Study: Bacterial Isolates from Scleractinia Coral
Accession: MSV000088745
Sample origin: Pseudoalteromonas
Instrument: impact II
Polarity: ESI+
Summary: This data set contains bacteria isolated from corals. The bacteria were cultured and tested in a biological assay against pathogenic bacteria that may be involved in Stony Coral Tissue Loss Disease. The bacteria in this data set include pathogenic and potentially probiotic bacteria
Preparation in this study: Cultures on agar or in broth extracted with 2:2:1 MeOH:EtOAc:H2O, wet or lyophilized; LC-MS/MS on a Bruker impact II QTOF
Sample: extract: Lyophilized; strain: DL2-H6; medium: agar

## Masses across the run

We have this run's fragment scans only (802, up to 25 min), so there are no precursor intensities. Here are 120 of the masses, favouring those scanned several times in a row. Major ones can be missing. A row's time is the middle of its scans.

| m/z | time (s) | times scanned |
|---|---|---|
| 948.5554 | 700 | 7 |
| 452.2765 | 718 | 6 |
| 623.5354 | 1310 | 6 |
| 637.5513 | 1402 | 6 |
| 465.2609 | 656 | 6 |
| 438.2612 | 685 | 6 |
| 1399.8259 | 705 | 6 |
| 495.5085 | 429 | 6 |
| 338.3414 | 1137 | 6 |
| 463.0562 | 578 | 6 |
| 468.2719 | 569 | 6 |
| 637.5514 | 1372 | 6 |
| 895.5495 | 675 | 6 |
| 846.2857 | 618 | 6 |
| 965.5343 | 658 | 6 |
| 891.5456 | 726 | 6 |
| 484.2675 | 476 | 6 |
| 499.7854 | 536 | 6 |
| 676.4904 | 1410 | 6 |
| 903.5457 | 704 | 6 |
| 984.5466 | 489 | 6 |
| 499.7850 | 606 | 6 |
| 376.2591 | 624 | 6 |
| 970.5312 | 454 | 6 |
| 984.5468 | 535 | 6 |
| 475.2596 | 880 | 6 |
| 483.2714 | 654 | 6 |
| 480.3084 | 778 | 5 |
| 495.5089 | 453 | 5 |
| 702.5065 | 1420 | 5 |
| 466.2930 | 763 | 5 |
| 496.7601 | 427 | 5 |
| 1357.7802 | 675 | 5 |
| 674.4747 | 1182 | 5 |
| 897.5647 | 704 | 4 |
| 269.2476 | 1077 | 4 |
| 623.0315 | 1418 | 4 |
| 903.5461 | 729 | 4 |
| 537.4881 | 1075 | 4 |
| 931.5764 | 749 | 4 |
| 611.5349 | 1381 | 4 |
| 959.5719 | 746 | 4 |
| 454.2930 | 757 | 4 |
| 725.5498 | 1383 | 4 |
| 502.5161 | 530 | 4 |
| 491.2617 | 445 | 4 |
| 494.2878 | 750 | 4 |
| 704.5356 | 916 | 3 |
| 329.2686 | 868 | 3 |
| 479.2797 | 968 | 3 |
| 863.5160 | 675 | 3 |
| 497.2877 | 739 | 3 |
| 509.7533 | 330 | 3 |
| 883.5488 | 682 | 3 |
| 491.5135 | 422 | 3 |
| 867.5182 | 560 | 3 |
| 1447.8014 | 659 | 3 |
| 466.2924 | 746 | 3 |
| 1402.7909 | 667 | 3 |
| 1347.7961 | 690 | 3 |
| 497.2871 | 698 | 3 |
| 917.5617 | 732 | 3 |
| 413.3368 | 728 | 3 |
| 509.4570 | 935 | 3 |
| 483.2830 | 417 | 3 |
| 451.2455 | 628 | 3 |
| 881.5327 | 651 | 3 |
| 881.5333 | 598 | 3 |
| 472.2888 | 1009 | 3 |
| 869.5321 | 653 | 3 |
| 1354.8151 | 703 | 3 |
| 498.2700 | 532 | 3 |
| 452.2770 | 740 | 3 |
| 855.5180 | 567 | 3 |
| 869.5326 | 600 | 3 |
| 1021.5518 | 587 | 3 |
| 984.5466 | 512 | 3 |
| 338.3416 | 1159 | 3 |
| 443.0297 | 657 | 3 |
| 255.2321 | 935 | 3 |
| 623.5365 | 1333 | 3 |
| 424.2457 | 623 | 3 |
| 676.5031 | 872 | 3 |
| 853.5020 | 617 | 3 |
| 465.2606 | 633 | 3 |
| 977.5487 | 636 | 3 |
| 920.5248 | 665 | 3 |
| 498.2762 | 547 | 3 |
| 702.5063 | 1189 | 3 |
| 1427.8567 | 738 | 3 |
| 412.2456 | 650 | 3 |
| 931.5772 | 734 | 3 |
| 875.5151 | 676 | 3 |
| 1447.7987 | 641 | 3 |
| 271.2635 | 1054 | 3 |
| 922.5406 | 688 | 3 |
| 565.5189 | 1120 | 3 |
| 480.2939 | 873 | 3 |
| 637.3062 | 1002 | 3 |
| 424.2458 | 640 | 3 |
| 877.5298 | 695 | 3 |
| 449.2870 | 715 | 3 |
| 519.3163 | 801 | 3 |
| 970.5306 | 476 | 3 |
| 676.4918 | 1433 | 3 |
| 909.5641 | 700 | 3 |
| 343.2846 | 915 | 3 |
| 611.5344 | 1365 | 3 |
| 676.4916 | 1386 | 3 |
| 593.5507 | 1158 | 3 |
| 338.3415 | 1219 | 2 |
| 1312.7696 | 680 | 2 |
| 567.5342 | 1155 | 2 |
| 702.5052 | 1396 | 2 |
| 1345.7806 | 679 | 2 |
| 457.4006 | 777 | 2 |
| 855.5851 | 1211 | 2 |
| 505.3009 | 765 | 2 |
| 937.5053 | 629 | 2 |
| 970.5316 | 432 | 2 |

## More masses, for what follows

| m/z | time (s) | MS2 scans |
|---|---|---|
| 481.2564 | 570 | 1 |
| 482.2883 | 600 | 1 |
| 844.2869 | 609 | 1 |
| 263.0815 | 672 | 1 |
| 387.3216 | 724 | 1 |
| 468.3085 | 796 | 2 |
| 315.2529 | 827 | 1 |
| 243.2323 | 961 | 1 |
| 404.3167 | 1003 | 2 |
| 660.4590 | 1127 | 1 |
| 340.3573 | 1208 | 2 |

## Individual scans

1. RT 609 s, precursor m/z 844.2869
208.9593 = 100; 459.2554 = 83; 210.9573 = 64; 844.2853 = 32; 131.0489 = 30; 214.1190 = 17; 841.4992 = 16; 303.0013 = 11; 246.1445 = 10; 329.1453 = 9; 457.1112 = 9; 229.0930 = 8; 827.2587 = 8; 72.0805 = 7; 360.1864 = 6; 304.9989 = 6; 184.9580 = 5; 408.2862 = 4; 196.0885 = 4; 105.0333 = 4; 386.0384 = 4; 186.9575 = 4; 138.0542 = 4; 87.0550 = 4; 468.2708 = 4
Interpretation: [M+H]+ of C38H50BrN7O10; a weak lead is Philipimycin, CCC(C)C1NC(=O)C(CC(N)=O)NC(=O)C(CC(N)=O)NC(=O)C(C(C)C)NC(=O)C(NC(=O)C=CC=CC=CC=Cc2ccc(O)c(Br)c2)C(C)OC1=O or something close to it. Confidence 0.51. Class: Peptidomimetics.
Fragment ions:
72.0805 C4H10N+
105.0333 C7H5O+
131.0489 C9H7O+
208.9593 C9H6BrO+
214.1190 C9H16N3O3+
827.2587 C38H48BrN6O10+ loss of NH3
844.2853 precursor
Possible structures for C38H50BrN7O10 [M+H]+ (probability):
Philipimycin, CCC(C)C1NC(=O)C(CC(N)=O)NC(=O)C(CC(N)=O)NC(=O)C(C(C)C)NC(=O)C(NC(=O)C=CC=CC=CC=Cc2ccc(O)c(Br)c2)C(C)OC1=O: 14%
Bromoalterochromide A', CC(C)CC1NC(=O)C(CC(N)=O)NC(=O)C(CC(N)=O)NC(=O)C(C(C)C)NC(=O)C(NC(=O)C=CC=CC=CC=Cc2ccc(O)c(Br)c2)C(C)OC1=O: 11%
other: 75%

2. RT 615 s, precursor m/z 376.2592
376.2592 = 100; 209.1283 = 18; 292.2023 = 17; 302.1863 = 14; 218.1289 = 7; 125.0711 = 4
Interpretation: Likely CC(C)(C)C(=O)Nc1cc(NC(=O)C(C)(C)C)cc(NC(=O)C(C)(C)C)c1 (C21H33N3O3, [M+H]+). Confidence 0.72. Class: Benzene and substituted derivatives.
Fragment ions:
125.0711 C6H9N2O+
209.1283 C11H17N2O2+
218.1289 C12H16N3O+
292.2023 C16H26N3O2+ (piece *Nc1cc(NC(=O)C(C)(C)C)cc(NC(=O)C(C)(C)C)c1)
302.1863 C17H24N3O2+ loss of C4H10O
376.2592 precursor
Possible structures for C21H33N3O3 [M+H]+ (probability):
CC(C)(C)C(=O)Nc1cc(NC(=O)C(C)(C)C)cc(NC(=O)C(C)(C)C)c1: 72%
other: 28%

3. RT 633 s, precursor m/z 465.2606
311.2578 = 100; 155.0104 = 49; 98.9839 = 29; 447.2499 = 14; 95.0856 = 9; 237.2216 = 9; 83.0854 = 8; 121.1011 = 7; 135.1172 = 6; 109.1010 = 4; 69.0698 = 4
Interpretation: Tentatively the lipid LPG 16:1 (C22H43O9P, [M+H-H2O]+). Confidence 0.60.
Fragment ions:
83.0854 C6H11+
95.0856 C7H11+
98.9839 H4O4P+
121.1011 C9H13+
135.1172 C10H15+
155.0104 C3H8O5P+
237.2216 C16H29O+
311.2578 C19H35O3+
447.2499 C22H40O7P+ loss of H2O

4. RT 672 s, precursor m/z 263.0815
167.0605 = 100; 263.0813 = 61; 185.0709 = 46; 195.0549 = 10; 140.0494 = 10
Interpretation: Tentatively furan-2-yl(9H-pyrido[3,4-b]indol-1-yl)methanone, O=C(c1ccco1)c1nccc2c1[nH]c1ccccc12 (C16H10N2O2, [M+H]+). Confidence 0.65.
Fragment ions:
140.0494 C10H6N+
167.0605 C11H7N2+ loss of C5H4O2
195.0549 C12H7N2O+ loss of C4H4O
263.0813 precursor
Possible structures for C16H10N2O2 [M+H]+ (probability):
furan-2-yl(9H-pyrido[3,4-b]indol-1-yl)methanone, O=C(c1ccco1)c1nccc2c1[nH]c1ccccc12: 65%
furan-2-yl(pyrrolo[1,2-a]quinoxalin-4-yl)methanone, O=C(c1ccco1)c1nc2ccccc2n2cccc12: 3%
other: 32%

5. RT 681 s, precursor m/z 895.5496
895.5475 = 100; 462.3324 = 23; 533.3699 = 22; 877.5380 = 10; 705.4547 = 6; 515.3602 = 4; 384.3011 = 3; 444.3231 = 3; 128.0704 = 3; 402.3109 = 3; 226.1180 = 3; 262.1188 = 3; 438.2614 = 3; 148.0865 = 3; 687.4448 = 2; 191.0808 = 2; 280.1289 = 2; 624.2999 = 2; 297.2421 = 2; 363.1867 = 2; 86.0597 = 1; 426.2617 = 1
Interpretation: [M+H]+ of C43H74N8O12; a weak lead is Pseudoalteropeptide A, CCCCCCC=CCCCCCCCC(=O)NC(Cc1cnc[nH]1)C(O)CC(O)CC(=O)NC(C)C(=O)NC(CCCN(O)C(C)=O)C(=O)NC(CCCN(O)C(C)=O)C(=O)O or something close to it. Confidence 0.63.
Fragment ions:
86.0597 C4H8NO+
128.0704 C6H10NO2+
148.0865 C8H10N3+
191.0808 C10H11N2O2+
226.1180 C10H16N3O3+
262.1188 C13H16N3O3+
297.2421 C18H33O3+
384.3011 C24H38N3O+
402.3109 C24H40N3O2+
877.5380 C43H73N8O11+ loss of H2O
895.5475 precursor

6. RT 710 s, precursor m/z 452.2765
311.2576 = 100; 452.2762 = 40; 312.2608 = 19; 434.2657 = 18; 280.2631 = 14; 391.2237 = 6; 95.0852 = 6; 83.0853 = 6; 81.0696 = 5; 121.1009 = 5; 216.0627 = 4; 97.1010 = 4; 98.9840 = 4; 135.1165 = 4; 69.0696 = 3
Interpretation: Lipid: LPE 16:1 (C21H42NO7P, [M+H]+).
Fragment ions:
81.0696 C6H9+
83.0853 C6H11+
95.0852 C7H11+
97.1010 C7H13+
98.9840 H4O4P+
121.1009 C9H13+
216.0627 C5H15NO6P+
280.2631 C18H34NO+
311.2576 C19H35O3+
391.2237 C19H36O6P+ loss of C2H7NO
434.2657 C21H41NO6P+ loss of H2O
452.2762 precursor

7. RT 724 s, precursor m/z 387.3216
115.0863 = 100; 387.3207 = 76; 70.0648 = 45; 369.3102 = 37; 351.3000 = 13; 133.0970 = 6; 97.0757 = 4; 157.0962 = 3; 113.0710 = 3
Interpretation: Formula C21H42N2O4, ion [M+H]+. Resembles 3-hydroxyhexadecanoyl ornithine (CCCCCCCCCCCCCC(O)CC(=O)NC(CCCN)C(=O)O) but not peak for peak; possibly an isomer. Alternative with the same formula: (3-hydroxypentadecanoyl)lysine.
Fragment ions:
70.0648 C4H8N+
113.0710 C5H9N2O+
115.0863 C5H11N2O+
133.0970 C5H13N2O2+
351.3000 C21H39N2O2+ loss of 2 H2O
369.3102 C21H41N2O3+ loss of H2O
387.3207 precursor

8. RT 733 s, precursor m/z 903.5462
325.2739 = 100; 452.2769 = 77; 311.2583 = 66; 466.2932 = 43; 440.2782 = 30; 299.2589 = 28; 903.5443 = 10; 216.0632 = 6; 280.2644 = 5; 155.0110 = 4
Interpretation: Likely the lipid LPE 16:1 (C21H42NO7P, [2M+H]+). This ion alone may not settle the call. Confidence 0.82.
Fragment ions:
216.0632 C5H15NO6P+
280.2644 C18H34NO+
311.2583 C19H35O3+
325.2739 C20H37O3+
903.5443 precursor

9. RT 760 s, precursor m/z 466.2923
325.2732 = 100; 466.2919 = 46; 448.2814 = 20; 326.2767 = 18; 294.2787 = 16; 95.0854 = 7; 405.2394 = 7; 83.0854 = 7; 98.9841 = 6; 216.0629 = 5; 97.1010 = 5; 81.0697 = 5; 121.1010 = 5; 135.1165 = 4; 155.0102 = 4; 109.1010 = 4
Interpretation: lysophosphatidylethanolamine; LPE 17:1; C22H44NO7P; [M+H]+.
Fragment ions:
81.0697 C6H9+
83.0854 C6H11+
95.0854 C7H11+
97.1010 C7H13+
98.9841 H4O4P+
121.1010 C9H13+
135.1165 C10H15+
216.0629 C5H15NO6P+
294.2787 C19H36NO+
325.2732 C20H37O3+
405.2394 C20H38O6P+ loss of C2H7NO
448.2814 C22H43NO6P+ loss of H2O
466.2919 precursor

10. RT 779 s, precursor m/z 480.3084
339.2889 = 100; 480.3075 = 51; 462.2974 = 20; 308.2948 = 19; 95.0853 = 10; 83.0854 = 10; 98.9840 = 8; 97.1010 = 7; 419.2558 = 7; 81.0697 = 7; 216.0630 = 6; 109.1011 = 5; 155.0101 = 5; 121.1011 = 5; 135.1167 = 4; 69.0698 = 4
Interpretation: [M+H]+ of LPE 18:1, C23H46NO7P (rule-based lipid annotation).
Fragment ions:
81.0697 C6H9+
83.0854 C6H11+
95.0853 C7H11+
97.1010 C7H13+
98.9840 H4O4P+
109.1011 C8H13+
121.1011 C9H13+
155.0101 C3H8O5P+
216.0630 C5H15NO6P+
308.2948 C20H38NO+
339.2889 C21H39O3+
419.2558 C21H40O6P+ loss of C2H7NO
462.2974 C23H45NO6P+ loss of H2O
480.3075 precursor

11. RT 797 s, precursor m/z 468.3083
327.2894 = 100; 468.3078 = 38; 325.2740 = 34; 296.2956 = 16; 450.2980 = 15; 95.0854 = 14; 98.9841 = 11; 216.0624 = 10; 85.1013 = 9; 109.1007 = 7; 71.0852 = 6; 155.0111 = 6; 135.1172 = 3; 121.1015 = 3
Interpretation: Level 3: LPE 17:0 | C22H46NO7P | [M+H]+.
Fragment ions:
71.0852 C5H11+
85.1013 C6H13+
95.0854 C7H11+
98.9841 H4O4P+
109.1007 C8H13+
155.0111 C3H8O5P+
216.0624 C5H15NO6P+
296.2956 C19H38NO+
325.2740 C20H37O3+
327.2894 C20H39O3+
450.2980 C22H45NO6P+ loss of H2O
468.3078 precursor

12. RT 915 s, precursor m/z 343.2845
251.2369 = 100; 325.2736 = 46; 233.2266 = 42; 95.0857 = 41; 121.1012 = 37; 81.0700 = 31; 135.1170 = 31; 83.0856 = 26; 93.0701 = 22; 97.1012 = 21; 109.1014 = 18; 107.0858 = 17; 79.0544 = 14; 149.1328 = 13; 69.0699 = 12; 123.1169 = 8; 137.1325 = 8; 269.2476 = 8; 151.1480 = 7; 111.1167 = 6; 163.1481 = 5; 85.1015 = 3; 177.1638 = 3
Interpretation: [M+H]+ of MG 17:1, C20H38O4. Confidence 0.98.
Fragment ions:
69.0699 C5H9+
79.0544 C6H7+
81.0700 C6H9+
83.0856 C6H11+
93.0701 C7H9+
95.0857 C7H11+
97.1012 C7H13+
107.0858 C8H11+
109.1014 C8H13+
111.1167 C8H15+
121.1012 C9H13+
123.1169 C9H15+
135.1170 C10H15+
137.1325 C10H17+
149.1328 C11H17+
151.1480 C11H19+
163.1481 C12H19+
233.2266 C17H29+
251.2369 C17H31O+ loss of C3H8O3
269.2476 C17H33O2+ loss of C3H6O2
325.2736 C20H37O3+ loss of H2O

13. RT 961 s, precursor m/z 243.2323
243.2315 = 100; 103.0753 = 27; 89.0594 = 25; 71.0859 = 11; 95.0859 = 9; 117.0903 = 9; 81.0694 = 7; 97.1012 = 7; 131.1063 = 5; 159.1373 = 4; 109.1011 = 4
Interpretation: Likely Pentadecanoic acid, CCCCCCCCCCCCCCC(=O)O or a close isomer (C15H30O2, [M+H]+). Confidence 0.74. Class: Fatty Acyls.
Fragment ions:
71.0859 C5H11+
81.0694 C6H9+
95.0859 C7H11+
97.1012 C7H13+
103.0753 C5H11O2+
109.1011 C8H13+
117.0903 C6H13O2+
131.1063 C7H15O2+
159.1373 C9H19O2+ loss of C6H12
243.2315 precursor
Possible structures for C15H30O2 [M+H]+ (probability):
Pentadecanoic acid, CCCCCCCCCCCCCCC(=O)O: 39%
Methyl tetradecanoate, CCCCCCCCCCCCCC(=O)OC: 7%
other: 54%

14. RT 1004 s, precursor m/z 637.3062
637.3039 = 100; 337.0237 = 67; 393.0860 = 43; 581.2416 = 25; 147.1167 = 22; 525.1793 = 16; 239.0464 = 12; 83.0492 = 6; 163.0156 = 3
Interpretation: Tentatively CC(C)(C)c1ccc(OP2(=O)OCC3(CO2)COP(=O)(Oc2ccc(C(C)(C)C)cc2C(C)(C)C)OC3)c(C(C)(C)C)c1 (C33H50O8P2, [M+H]+). Confidence 0.63.
Fragment ions:
83.0492 C5H7O+
147.1167 C11H15+
239.0464 C11H12O4P+
393.0860 C15H23O8P2+
525.1793 C25H35O8P2+
581.2416 C29H43O8P2+ loss of C4H8
637.3039 precursor
Possible structures for C33H50O8P2 [M+H]+ (probability):
CC(C)(C)c1ccc(OP2(=O)OCC3(CO2)COP(=O)(Oc2ccc(C(C)(C)C)cc2C(C)(C)C)OC3)c(C(C)(C)C)c1: 63%
other: 37%

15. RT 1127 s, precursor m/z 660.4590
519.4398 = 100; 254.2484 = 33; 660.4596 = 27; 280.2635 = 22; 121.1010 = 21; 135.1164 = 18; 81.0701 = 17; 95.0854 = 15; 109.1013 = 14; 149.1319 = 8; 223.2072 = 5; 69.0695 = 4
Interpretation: [M+H]+ of PE 30:2, C35H66NO8P (rule-based lipid annotation). Sum composition; the individual chains are not resolved.
Fragment ions:
81.0701 C6H9+
95.0854 C7H11+
109.1013 C8H13+
121.1010 C9H13+
135.1164 C10H15+
149.1319 C11H17+
254.2484 C16H32NO+
280.2635 C18H34NO+
519.4398 C33H59O4+
660.4596 precursor

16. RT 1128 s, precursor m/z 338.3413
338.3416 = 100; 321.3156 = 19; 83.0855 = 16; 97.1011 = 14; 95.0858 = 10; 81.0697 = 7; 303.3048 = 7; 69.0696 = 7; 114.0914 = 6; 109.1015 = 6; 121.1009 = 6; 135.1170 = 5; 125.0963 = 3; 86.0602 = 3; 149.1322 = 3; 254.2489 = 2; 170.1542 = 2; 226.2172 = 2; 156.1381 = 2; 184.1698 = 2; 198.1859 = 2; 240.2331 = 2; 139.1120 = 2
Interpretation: C22H43NO, [M+H]+: FA 22:1 amide or an isomer (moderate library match).
Fragment ions:
69.0696 C5H9+
81.0697 C6H9+
83.0855 C6H11+
95.0858 C7H11+
97.1011 C7H13+
109.1015 C8H13+
114.0914 C6H12NO+
121.1009 C9H13+
135.1170 C10H15+
149.1322 C11H17+
303.3048 C22H39+ loss of H2O + NH3
321.3156 C22H41O+ loss of NH3
338.3416 precursor

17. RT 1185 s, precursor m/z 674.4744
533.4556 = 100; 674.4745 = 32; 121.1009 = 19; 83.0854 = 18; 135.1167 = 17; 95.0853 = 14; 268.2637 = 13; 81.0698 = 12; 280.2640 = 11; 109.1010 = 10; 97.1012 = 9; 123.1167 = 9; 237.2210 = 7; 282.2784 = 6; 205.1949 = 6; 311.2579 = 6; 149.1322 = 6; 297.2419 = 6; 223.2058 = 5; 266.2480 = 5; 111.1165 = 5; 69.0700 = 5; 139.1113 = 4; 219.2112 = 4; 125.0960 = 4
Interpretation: [M+H]+ of PE 31:2, C36H68NO8P (rule-based lipid annotation).
Fragment ions:
69.0700 C5H9+
81.0698 C6H9+
83.0854 C6H11+
95.0853 C7H11+
97.1012 C7H13+
109.1010 C8H13+
111.1165 C8H15+
121.1009 C9H13+
123.1167 C9H15+
135.1167 C10H15+
139.1113 C9H15O+
149.1322 C11H17+
205.1949 C15H25+
223.2058 C15H27O+
237.2210 C16H29O+
266.2480 C17H32NO+
268.2637 C17H34NO+
280.2640 C18H34NO+
282.2784 C18H36NO+
297.2419 C18H33O3+
311.2579 C19H35O3+
533.4556 C34H61O4+
674.4745 precursor

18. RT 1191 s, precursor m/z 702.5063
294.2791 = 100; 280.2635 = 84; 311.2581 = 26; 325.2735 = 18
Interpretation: [M+H]+ of C38H72NO8P; a weak lead is CCCCCCC=CCCCCCCCC(=O)OCC(O)COP(=O)(O)OCCNC(=O)CCCCCCCC=CCCCCCCC or something close to it. Confidence 0.52. Class: Glycerophospholipids.
Fragment ions:
280.2635 C18H34NO+
294.2791 C19H36NO+
311.2581 C19H35O3+
325.2735 C20H37O3+
Possible structures for C38H72NO8P [M+H]+ (probability):
CCCCCCC=CCCCCCCCC(=O)OCC(O)COP(=O)(O)OCCNC(=O)CCCCCCCC=CCCCCCCC: 36%
CCCCCCC=CCCCCCCCC(=O)NCCOP(=O)(O)OCC(O)COC(=O)CCCCCCCC=CCCCCCCC: 23%
other: 41%

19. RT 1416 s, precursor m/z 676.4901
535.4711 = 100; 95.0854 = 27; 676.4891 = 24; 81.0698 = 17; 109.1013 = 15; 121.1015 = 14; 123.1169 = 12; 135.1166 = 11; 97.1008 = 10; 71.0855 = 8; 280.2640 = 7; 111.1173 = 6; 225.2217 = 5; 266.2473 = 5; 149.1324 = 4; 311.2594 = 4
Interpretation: PE 31:1, C36H70NO8P, [M+H]+; phosphatidylethanolamine by its class-specific fragments. Sum composition; the individual chains are not resolved.
Fragment ions:
71.0855 C5H11+
81.0698 C6H9+
95.0854 C7H11+
97.1008 C7H13+
109.1013 C8H13+
111.1173 C8H15+
121.1015 C9H13+
123.1169 C9H15+
135.1166 C10H15+
149.1324 C11H17+
225.2217 C15H29O+
266.2473 C17H32NO+
280.2640 C18H34NO+
535.4711 C34H63O4+
676.4891 precursor

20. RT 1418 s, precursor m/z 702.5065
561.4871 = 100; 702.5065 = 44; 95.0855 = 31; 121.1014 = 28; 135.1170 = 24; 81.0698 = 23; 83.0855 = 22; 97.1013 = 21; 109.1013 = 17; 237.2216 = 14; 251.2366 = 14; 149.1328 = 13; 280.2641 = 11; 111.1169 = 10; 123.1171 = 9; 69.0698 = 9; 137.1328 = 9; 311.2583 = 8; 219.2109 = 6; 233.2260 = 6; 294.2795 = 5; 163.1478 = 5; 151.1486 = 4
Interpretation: Fragments are those of a phosphatidylethanolamine. Mass fits PE 33:2, C38H72NO8P, as [M+H]+.
Fragment ions:
69.0698 C5H9+
81.0698 C6H9+
83.0855 C6H11+
95.0855 C7H11+
97.1013 C7H13+
109.1013 C8H13+
111.1169 C8H15+
121.1014 C9H13+
123.1171 C9H15+
135.1170 C10H15+
137.1328 C10H17+
149.1328 C11H17+
151.1486 C11H19+
163.1478 C12H19+
219.2109 C16H27+
233.2260 C17H29+
237.2216 C16H29O+
251.2366 C17H31O+
280.2641 C18H34NO+
294.2795 C19H36NO+
311.2583 C19H35O3+
561.4871 C36H65O4+
702.5065 precursor

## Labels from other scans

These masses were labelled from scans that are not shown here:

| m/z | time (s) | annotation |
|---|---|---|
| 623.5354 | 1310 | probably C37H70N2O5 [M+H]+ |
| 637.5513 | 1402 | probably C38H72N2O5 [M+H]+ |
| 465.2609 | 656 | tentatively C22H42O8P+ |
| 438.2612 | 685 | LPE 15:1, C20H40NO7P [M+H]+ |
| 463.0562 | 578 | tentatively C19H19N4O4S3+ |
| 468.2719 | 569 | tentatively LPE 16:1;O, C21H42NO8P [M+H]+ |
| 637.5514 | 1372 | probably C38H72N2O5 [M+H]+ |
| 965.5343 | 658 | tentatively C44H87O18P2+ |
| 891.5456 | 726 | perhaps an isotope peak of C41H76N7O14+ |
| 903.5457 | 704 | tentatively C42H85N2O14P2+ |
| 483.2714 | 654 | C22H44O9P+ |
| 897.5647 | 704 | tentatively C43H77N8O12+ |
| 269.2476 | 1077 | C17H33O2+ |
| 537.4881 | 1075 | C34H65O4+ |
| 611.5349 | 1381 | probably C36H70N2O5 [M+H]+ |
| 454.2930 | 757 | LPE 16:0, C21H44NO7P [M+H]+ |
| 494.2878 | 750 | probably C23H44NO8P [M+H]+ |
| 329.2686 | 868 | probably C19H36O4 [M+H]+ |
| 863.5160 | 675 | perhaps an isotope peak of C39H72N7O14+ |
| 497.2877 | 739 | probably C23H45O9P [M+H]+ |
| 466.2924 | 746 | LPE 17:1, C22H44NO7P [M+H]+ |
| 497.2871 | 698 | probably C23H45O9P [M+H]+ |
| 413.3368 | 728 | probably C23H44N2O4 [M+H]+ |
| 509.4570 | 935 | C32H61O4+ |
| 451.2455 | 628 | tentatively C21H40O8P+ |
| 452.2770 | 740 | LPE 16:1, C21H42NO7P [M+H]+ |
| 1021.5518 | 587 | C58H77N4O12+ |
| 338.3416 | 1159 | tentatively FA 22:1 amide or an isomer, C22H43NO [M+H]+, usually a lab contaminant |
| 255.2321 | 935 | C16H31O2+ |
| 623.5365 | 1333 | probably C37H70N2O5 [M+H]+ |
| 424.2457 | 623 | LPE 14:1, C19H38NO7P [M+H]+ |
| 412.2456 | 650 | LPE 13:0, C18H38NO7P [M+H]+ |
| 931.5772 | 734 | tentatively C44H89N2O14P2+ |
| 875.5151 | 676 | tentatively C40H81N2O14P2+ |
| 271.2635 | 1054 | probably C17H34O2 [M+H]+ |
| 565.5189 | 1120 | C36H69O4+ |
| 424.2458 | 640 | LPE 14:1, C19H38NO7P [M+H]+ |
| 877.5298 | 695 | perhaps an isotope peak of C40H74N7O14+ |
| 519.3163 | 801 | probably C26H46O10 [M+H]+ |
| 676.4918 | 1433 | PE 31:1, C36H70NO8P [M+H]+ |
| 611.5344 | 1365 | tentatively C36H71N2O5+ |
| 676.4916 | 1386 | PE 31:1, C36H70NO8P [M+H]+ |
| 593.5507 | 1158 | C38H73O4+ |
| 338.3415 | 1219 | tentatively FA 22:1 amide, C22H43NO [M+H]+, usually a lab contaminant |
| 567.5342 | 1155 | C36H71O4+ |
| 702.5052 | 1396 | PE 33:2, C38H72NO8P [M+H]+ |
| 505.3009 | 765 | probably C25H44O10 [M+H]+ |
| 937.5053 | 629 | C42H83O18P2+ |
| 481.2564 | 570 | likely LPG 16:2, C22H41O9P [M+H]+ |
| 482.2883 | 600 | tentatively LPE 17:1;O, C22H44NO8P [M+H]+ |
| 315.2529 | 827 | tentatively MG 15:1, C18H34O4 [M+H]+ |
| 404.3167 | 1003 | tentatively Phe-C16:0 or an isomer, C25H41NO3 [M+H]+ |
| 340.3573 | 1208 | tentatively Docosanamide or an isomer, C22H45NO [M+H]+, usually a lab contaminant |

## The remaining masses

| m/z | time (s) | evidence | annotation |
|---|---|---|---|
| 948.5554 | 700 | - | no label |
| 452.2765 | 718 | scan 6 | LPE 16:1, C21H42NO7P [M+H]+ |
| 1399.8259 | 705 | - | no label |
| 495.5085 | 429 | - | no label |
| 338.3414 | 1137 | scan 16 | tentatively FA 22:1 amide or an isomer, C22H43NO [M+H]+, usually a lab contaminant |
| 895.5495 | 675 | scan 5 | tentatively Pseudoalteropeptide A or an isomer, C43H74N8O12 [M+H]+ |
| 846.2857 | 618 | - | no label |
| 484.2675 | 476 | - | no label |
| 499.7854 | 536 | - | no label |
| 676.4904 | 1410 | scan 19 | PE 31:1, C36H70NO8P [M+H]+ |
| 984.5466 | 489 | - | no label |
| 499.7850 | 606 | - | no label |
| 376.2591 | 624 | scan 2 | likely CC(C)(C)C(=O)Nc1cc(NC(=O)C(C)(C)C)cc(NC(=O)C(C)(C)C)c1, C21H33N3O3 [M+H]+, usually a lab contaminant |
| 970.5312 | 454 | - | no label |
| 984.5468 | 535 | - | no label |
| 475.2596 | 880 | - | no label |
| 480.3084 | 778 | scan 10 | LPE 18:1, C23H46NO7P [M+H]+ |
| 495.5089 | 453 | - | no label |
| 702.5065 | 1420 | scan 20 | PE 33:2, C38H72NO8P [M+H]+ |
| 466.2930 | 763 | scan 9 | LPE 17:1, C22H44NO7P [M+H]+ |
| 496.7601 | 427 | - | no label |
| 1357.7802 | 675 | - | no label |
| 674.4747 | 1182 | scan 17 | PE 31:2, C36H68NO8P [M+H]+ |
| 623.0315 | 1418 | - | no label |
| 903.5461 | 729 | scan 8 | likely LPE 16:1, C21H42NO7P [2M+H]+ |
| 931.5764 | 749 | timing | probably [2M+H]+ of the molecule that gives 466.2924 (LPE 17:1) |
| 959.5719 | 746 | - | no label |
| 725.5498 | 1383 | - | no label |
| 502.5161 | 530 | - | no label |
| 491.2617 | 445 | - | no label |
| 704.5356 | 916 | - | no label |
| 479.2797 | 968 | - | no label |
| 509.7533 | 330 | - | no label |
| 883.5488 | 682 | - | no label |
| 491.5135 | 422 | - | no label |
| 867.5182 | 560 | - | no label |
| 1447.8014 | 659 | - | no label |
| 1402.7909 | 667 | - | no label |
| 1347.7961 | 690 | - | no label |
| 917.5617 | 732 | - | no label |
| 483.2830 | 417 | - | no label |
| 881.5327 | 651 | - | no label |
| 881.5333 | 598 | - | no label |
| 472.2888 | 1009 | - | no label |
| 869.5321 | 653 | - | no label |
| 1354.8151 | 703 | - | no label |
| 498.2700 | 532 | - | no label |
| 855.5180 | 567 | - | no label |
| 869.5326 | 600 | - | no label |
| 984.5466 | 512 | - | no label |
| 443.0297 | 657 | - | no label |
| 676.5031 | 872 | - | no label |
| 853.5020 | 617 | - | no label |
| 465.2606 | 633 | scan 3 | tentatively LPG 16:1, C22H43O9P [M+H-H2O]+ |
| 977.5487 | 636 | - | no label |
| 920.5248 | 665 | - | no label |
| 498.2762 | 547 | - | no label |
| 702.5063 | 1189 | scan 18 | tentatively CCCCCCC=CCCCCCCCC(=O)OCC(O)COP(=O)(O)OCCNC(=O)CCCCCCCC=CCCCCCCC or an isomer, C38H72NO8P [M+H]+ |
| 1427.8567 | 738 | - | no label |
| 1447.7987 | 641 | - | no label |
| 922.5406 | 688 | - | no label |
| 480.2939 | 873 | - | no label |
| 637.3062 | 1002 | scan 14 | tentatively CC(C)(C)c1ccc(OP2(=O)OCC3(CO2)COP(=O)(Oc2ccc(C(C)(C)C)cc2C(C)(C)C)OC3)c(C(C)(C)C)c1, C33H50O8P2 [M+H]+, usually a lab contaminant |
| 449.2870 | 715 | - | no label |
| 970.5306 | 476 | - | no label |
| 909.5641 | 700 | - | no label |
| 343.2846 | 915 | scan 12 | MG 17:1, C20H38O4 [M+H]+ |
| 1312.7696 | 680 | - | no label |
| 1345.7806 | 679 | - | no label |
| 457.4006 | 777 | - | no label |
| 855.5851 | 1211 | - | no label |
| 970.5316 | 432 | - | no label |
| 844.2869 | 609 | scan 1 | tentatively Philipimycin or an isomer, C38H50BrN7O10 [M+H]+ |
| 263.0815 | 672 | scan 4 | tentatively furan-2-yl(9H-pyrido[3,4-b]indol-1-yl)methanone, C16H10N2O2 [M+H]+ |
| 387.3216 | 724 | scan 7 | tentatively 3-hydroxyhexadecanoyl ornithine or an isomer, C21H42N2O4 [M+H]+ |
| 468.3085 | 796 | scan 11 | LPE 17:0, C22H46NO7P [M+H]+ |
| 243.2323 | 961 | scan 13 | likely Pentadecanoic acid or an isomer, C15H30O2 [M+H]+ |
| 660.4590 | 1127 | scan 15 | PE 30:2, C35H66NO8P [M+H]+ |

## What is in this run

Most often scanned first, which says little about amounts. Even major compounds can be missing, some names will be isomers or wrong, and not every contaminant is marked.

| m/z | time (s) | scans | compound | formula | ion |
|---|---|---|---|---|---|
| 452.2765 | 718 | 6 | LPE 16:1 | C21H42NO7P | [M+H]+ |
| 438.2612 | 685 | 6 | LPE 15:1 | C20H40NO7P | [M+H]+ |
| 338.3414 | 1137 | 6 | tentatively FA 22:1 amide or an isomer, usually a lab contaminant | C22H43NO | [M+H]+ |
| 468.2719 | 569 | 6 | tentatively LPE 16:1;O | C21H42NO8P | [M+H]+ |
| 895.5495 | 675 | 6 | tentatively Pseudoalteropeptide A or an isomer | C43H74N8O12 | [M+H]+ |
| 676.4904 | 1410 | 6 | PE 31:1 | C36H70NO8P | [M+H]+ |
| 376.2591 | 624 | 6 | likely CC(C)(C)C(=O)Nc1cc(NC(=O)C(C)(C)C)cc(NC(=O)C(C)(C)C)c1, usually a lab contaminant | C21H33N3O3 | [M+H]+ |
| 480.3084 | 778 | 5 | LPE 18:1 | C23H46NO7P | [M+H]+ |
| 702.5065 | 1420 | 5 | PE 33:2 | C38H72NO8P | [M+H]+ |
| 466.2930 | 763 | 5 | LPE 17:1 | C22H44NO7P | [M+H]+ |
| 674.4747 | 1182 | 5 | PE 31:2 | C36H68NO8P | [M+H]+ |
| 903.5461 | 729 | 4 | likely LPE 16:1 | C21H42NO7P | [2M+H]+ |
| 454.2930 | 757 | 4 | LPE 16:0 | C21H44NO7P | [M+H]+ |
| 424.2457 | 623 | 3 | LPE 14:1 | C19H38NO7P | [M+H]+ |
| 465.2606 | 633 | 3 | tentatively LPG 16:1 | C22H43O9P | [M+H-H2O]+ |
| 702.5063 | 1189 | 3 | tentatively CCCCCCC=CCCCCCCCC(=O)OCC(O)COP(=O)(O)OCCNC(=O)CCCCCCCC=CCCCCCCC or an isomer | C38H72NO8P | [M+H]+ |
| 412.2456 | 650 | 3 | LPE 13:0 | C18H38NO7P | [M+H]+ |
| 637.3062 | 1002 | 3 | tentatively CC(C)(C)c1ccc(OP2(=O)OCC3(CO2)COP(=O)(Oc2ccc(C(C)(C)C)cc2C(C)(C)C)OC3)c(C(C)(C)C)c1, usually a lab contaminant | C33H50O8P2 | [M+H]+ |
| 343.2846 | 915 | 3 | MG 17:1 | C20H38O4 | [M+H]+ |
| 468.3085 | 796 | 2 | LPE 17:0 | C22H46NO7P | [M+H]+ |
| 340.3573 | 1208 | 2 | tentatively Docosanamide or an isomer, usually a lab contaminant | C22H45NO | [M+H]+ |
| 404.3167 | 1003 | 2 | tentatively Phe-C16:0 or an isomer | C25H41NO3 | [M+H]+ |
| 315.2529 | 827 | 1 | tentatively MG 15:1 | C18H34O4 | [M+H]+ |
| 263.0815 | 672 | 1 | tentatively furan-2-yl(9H-pyrido[3,4-b]indol-1-yl)methanone | C16H10N2O2 | [M+H]+ |
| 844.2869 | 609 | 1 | tentatively Philipimycin or an isomer | C38H50BrN7O10 | [M+H]+ |
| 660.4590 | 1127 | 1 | PE 30:2 | C35H66NO8P | [M+H]+ |
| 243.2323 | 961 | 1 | likely Pentadecanoic acid or an isomer | C15H30O2 | [M+H]+ |
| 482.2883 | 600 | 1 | tentatively LPE 17:1;O | C22H44NO8P | [M+H]+ |
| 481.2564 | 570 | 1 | likely LPG 16:2 | C22H41O9P | [M+H]+ |
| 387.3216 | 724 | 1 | tentatively 3-hydroxyhexadecanoyl ornithine or an isomer | C21H42N2O4 | [M+H]+ |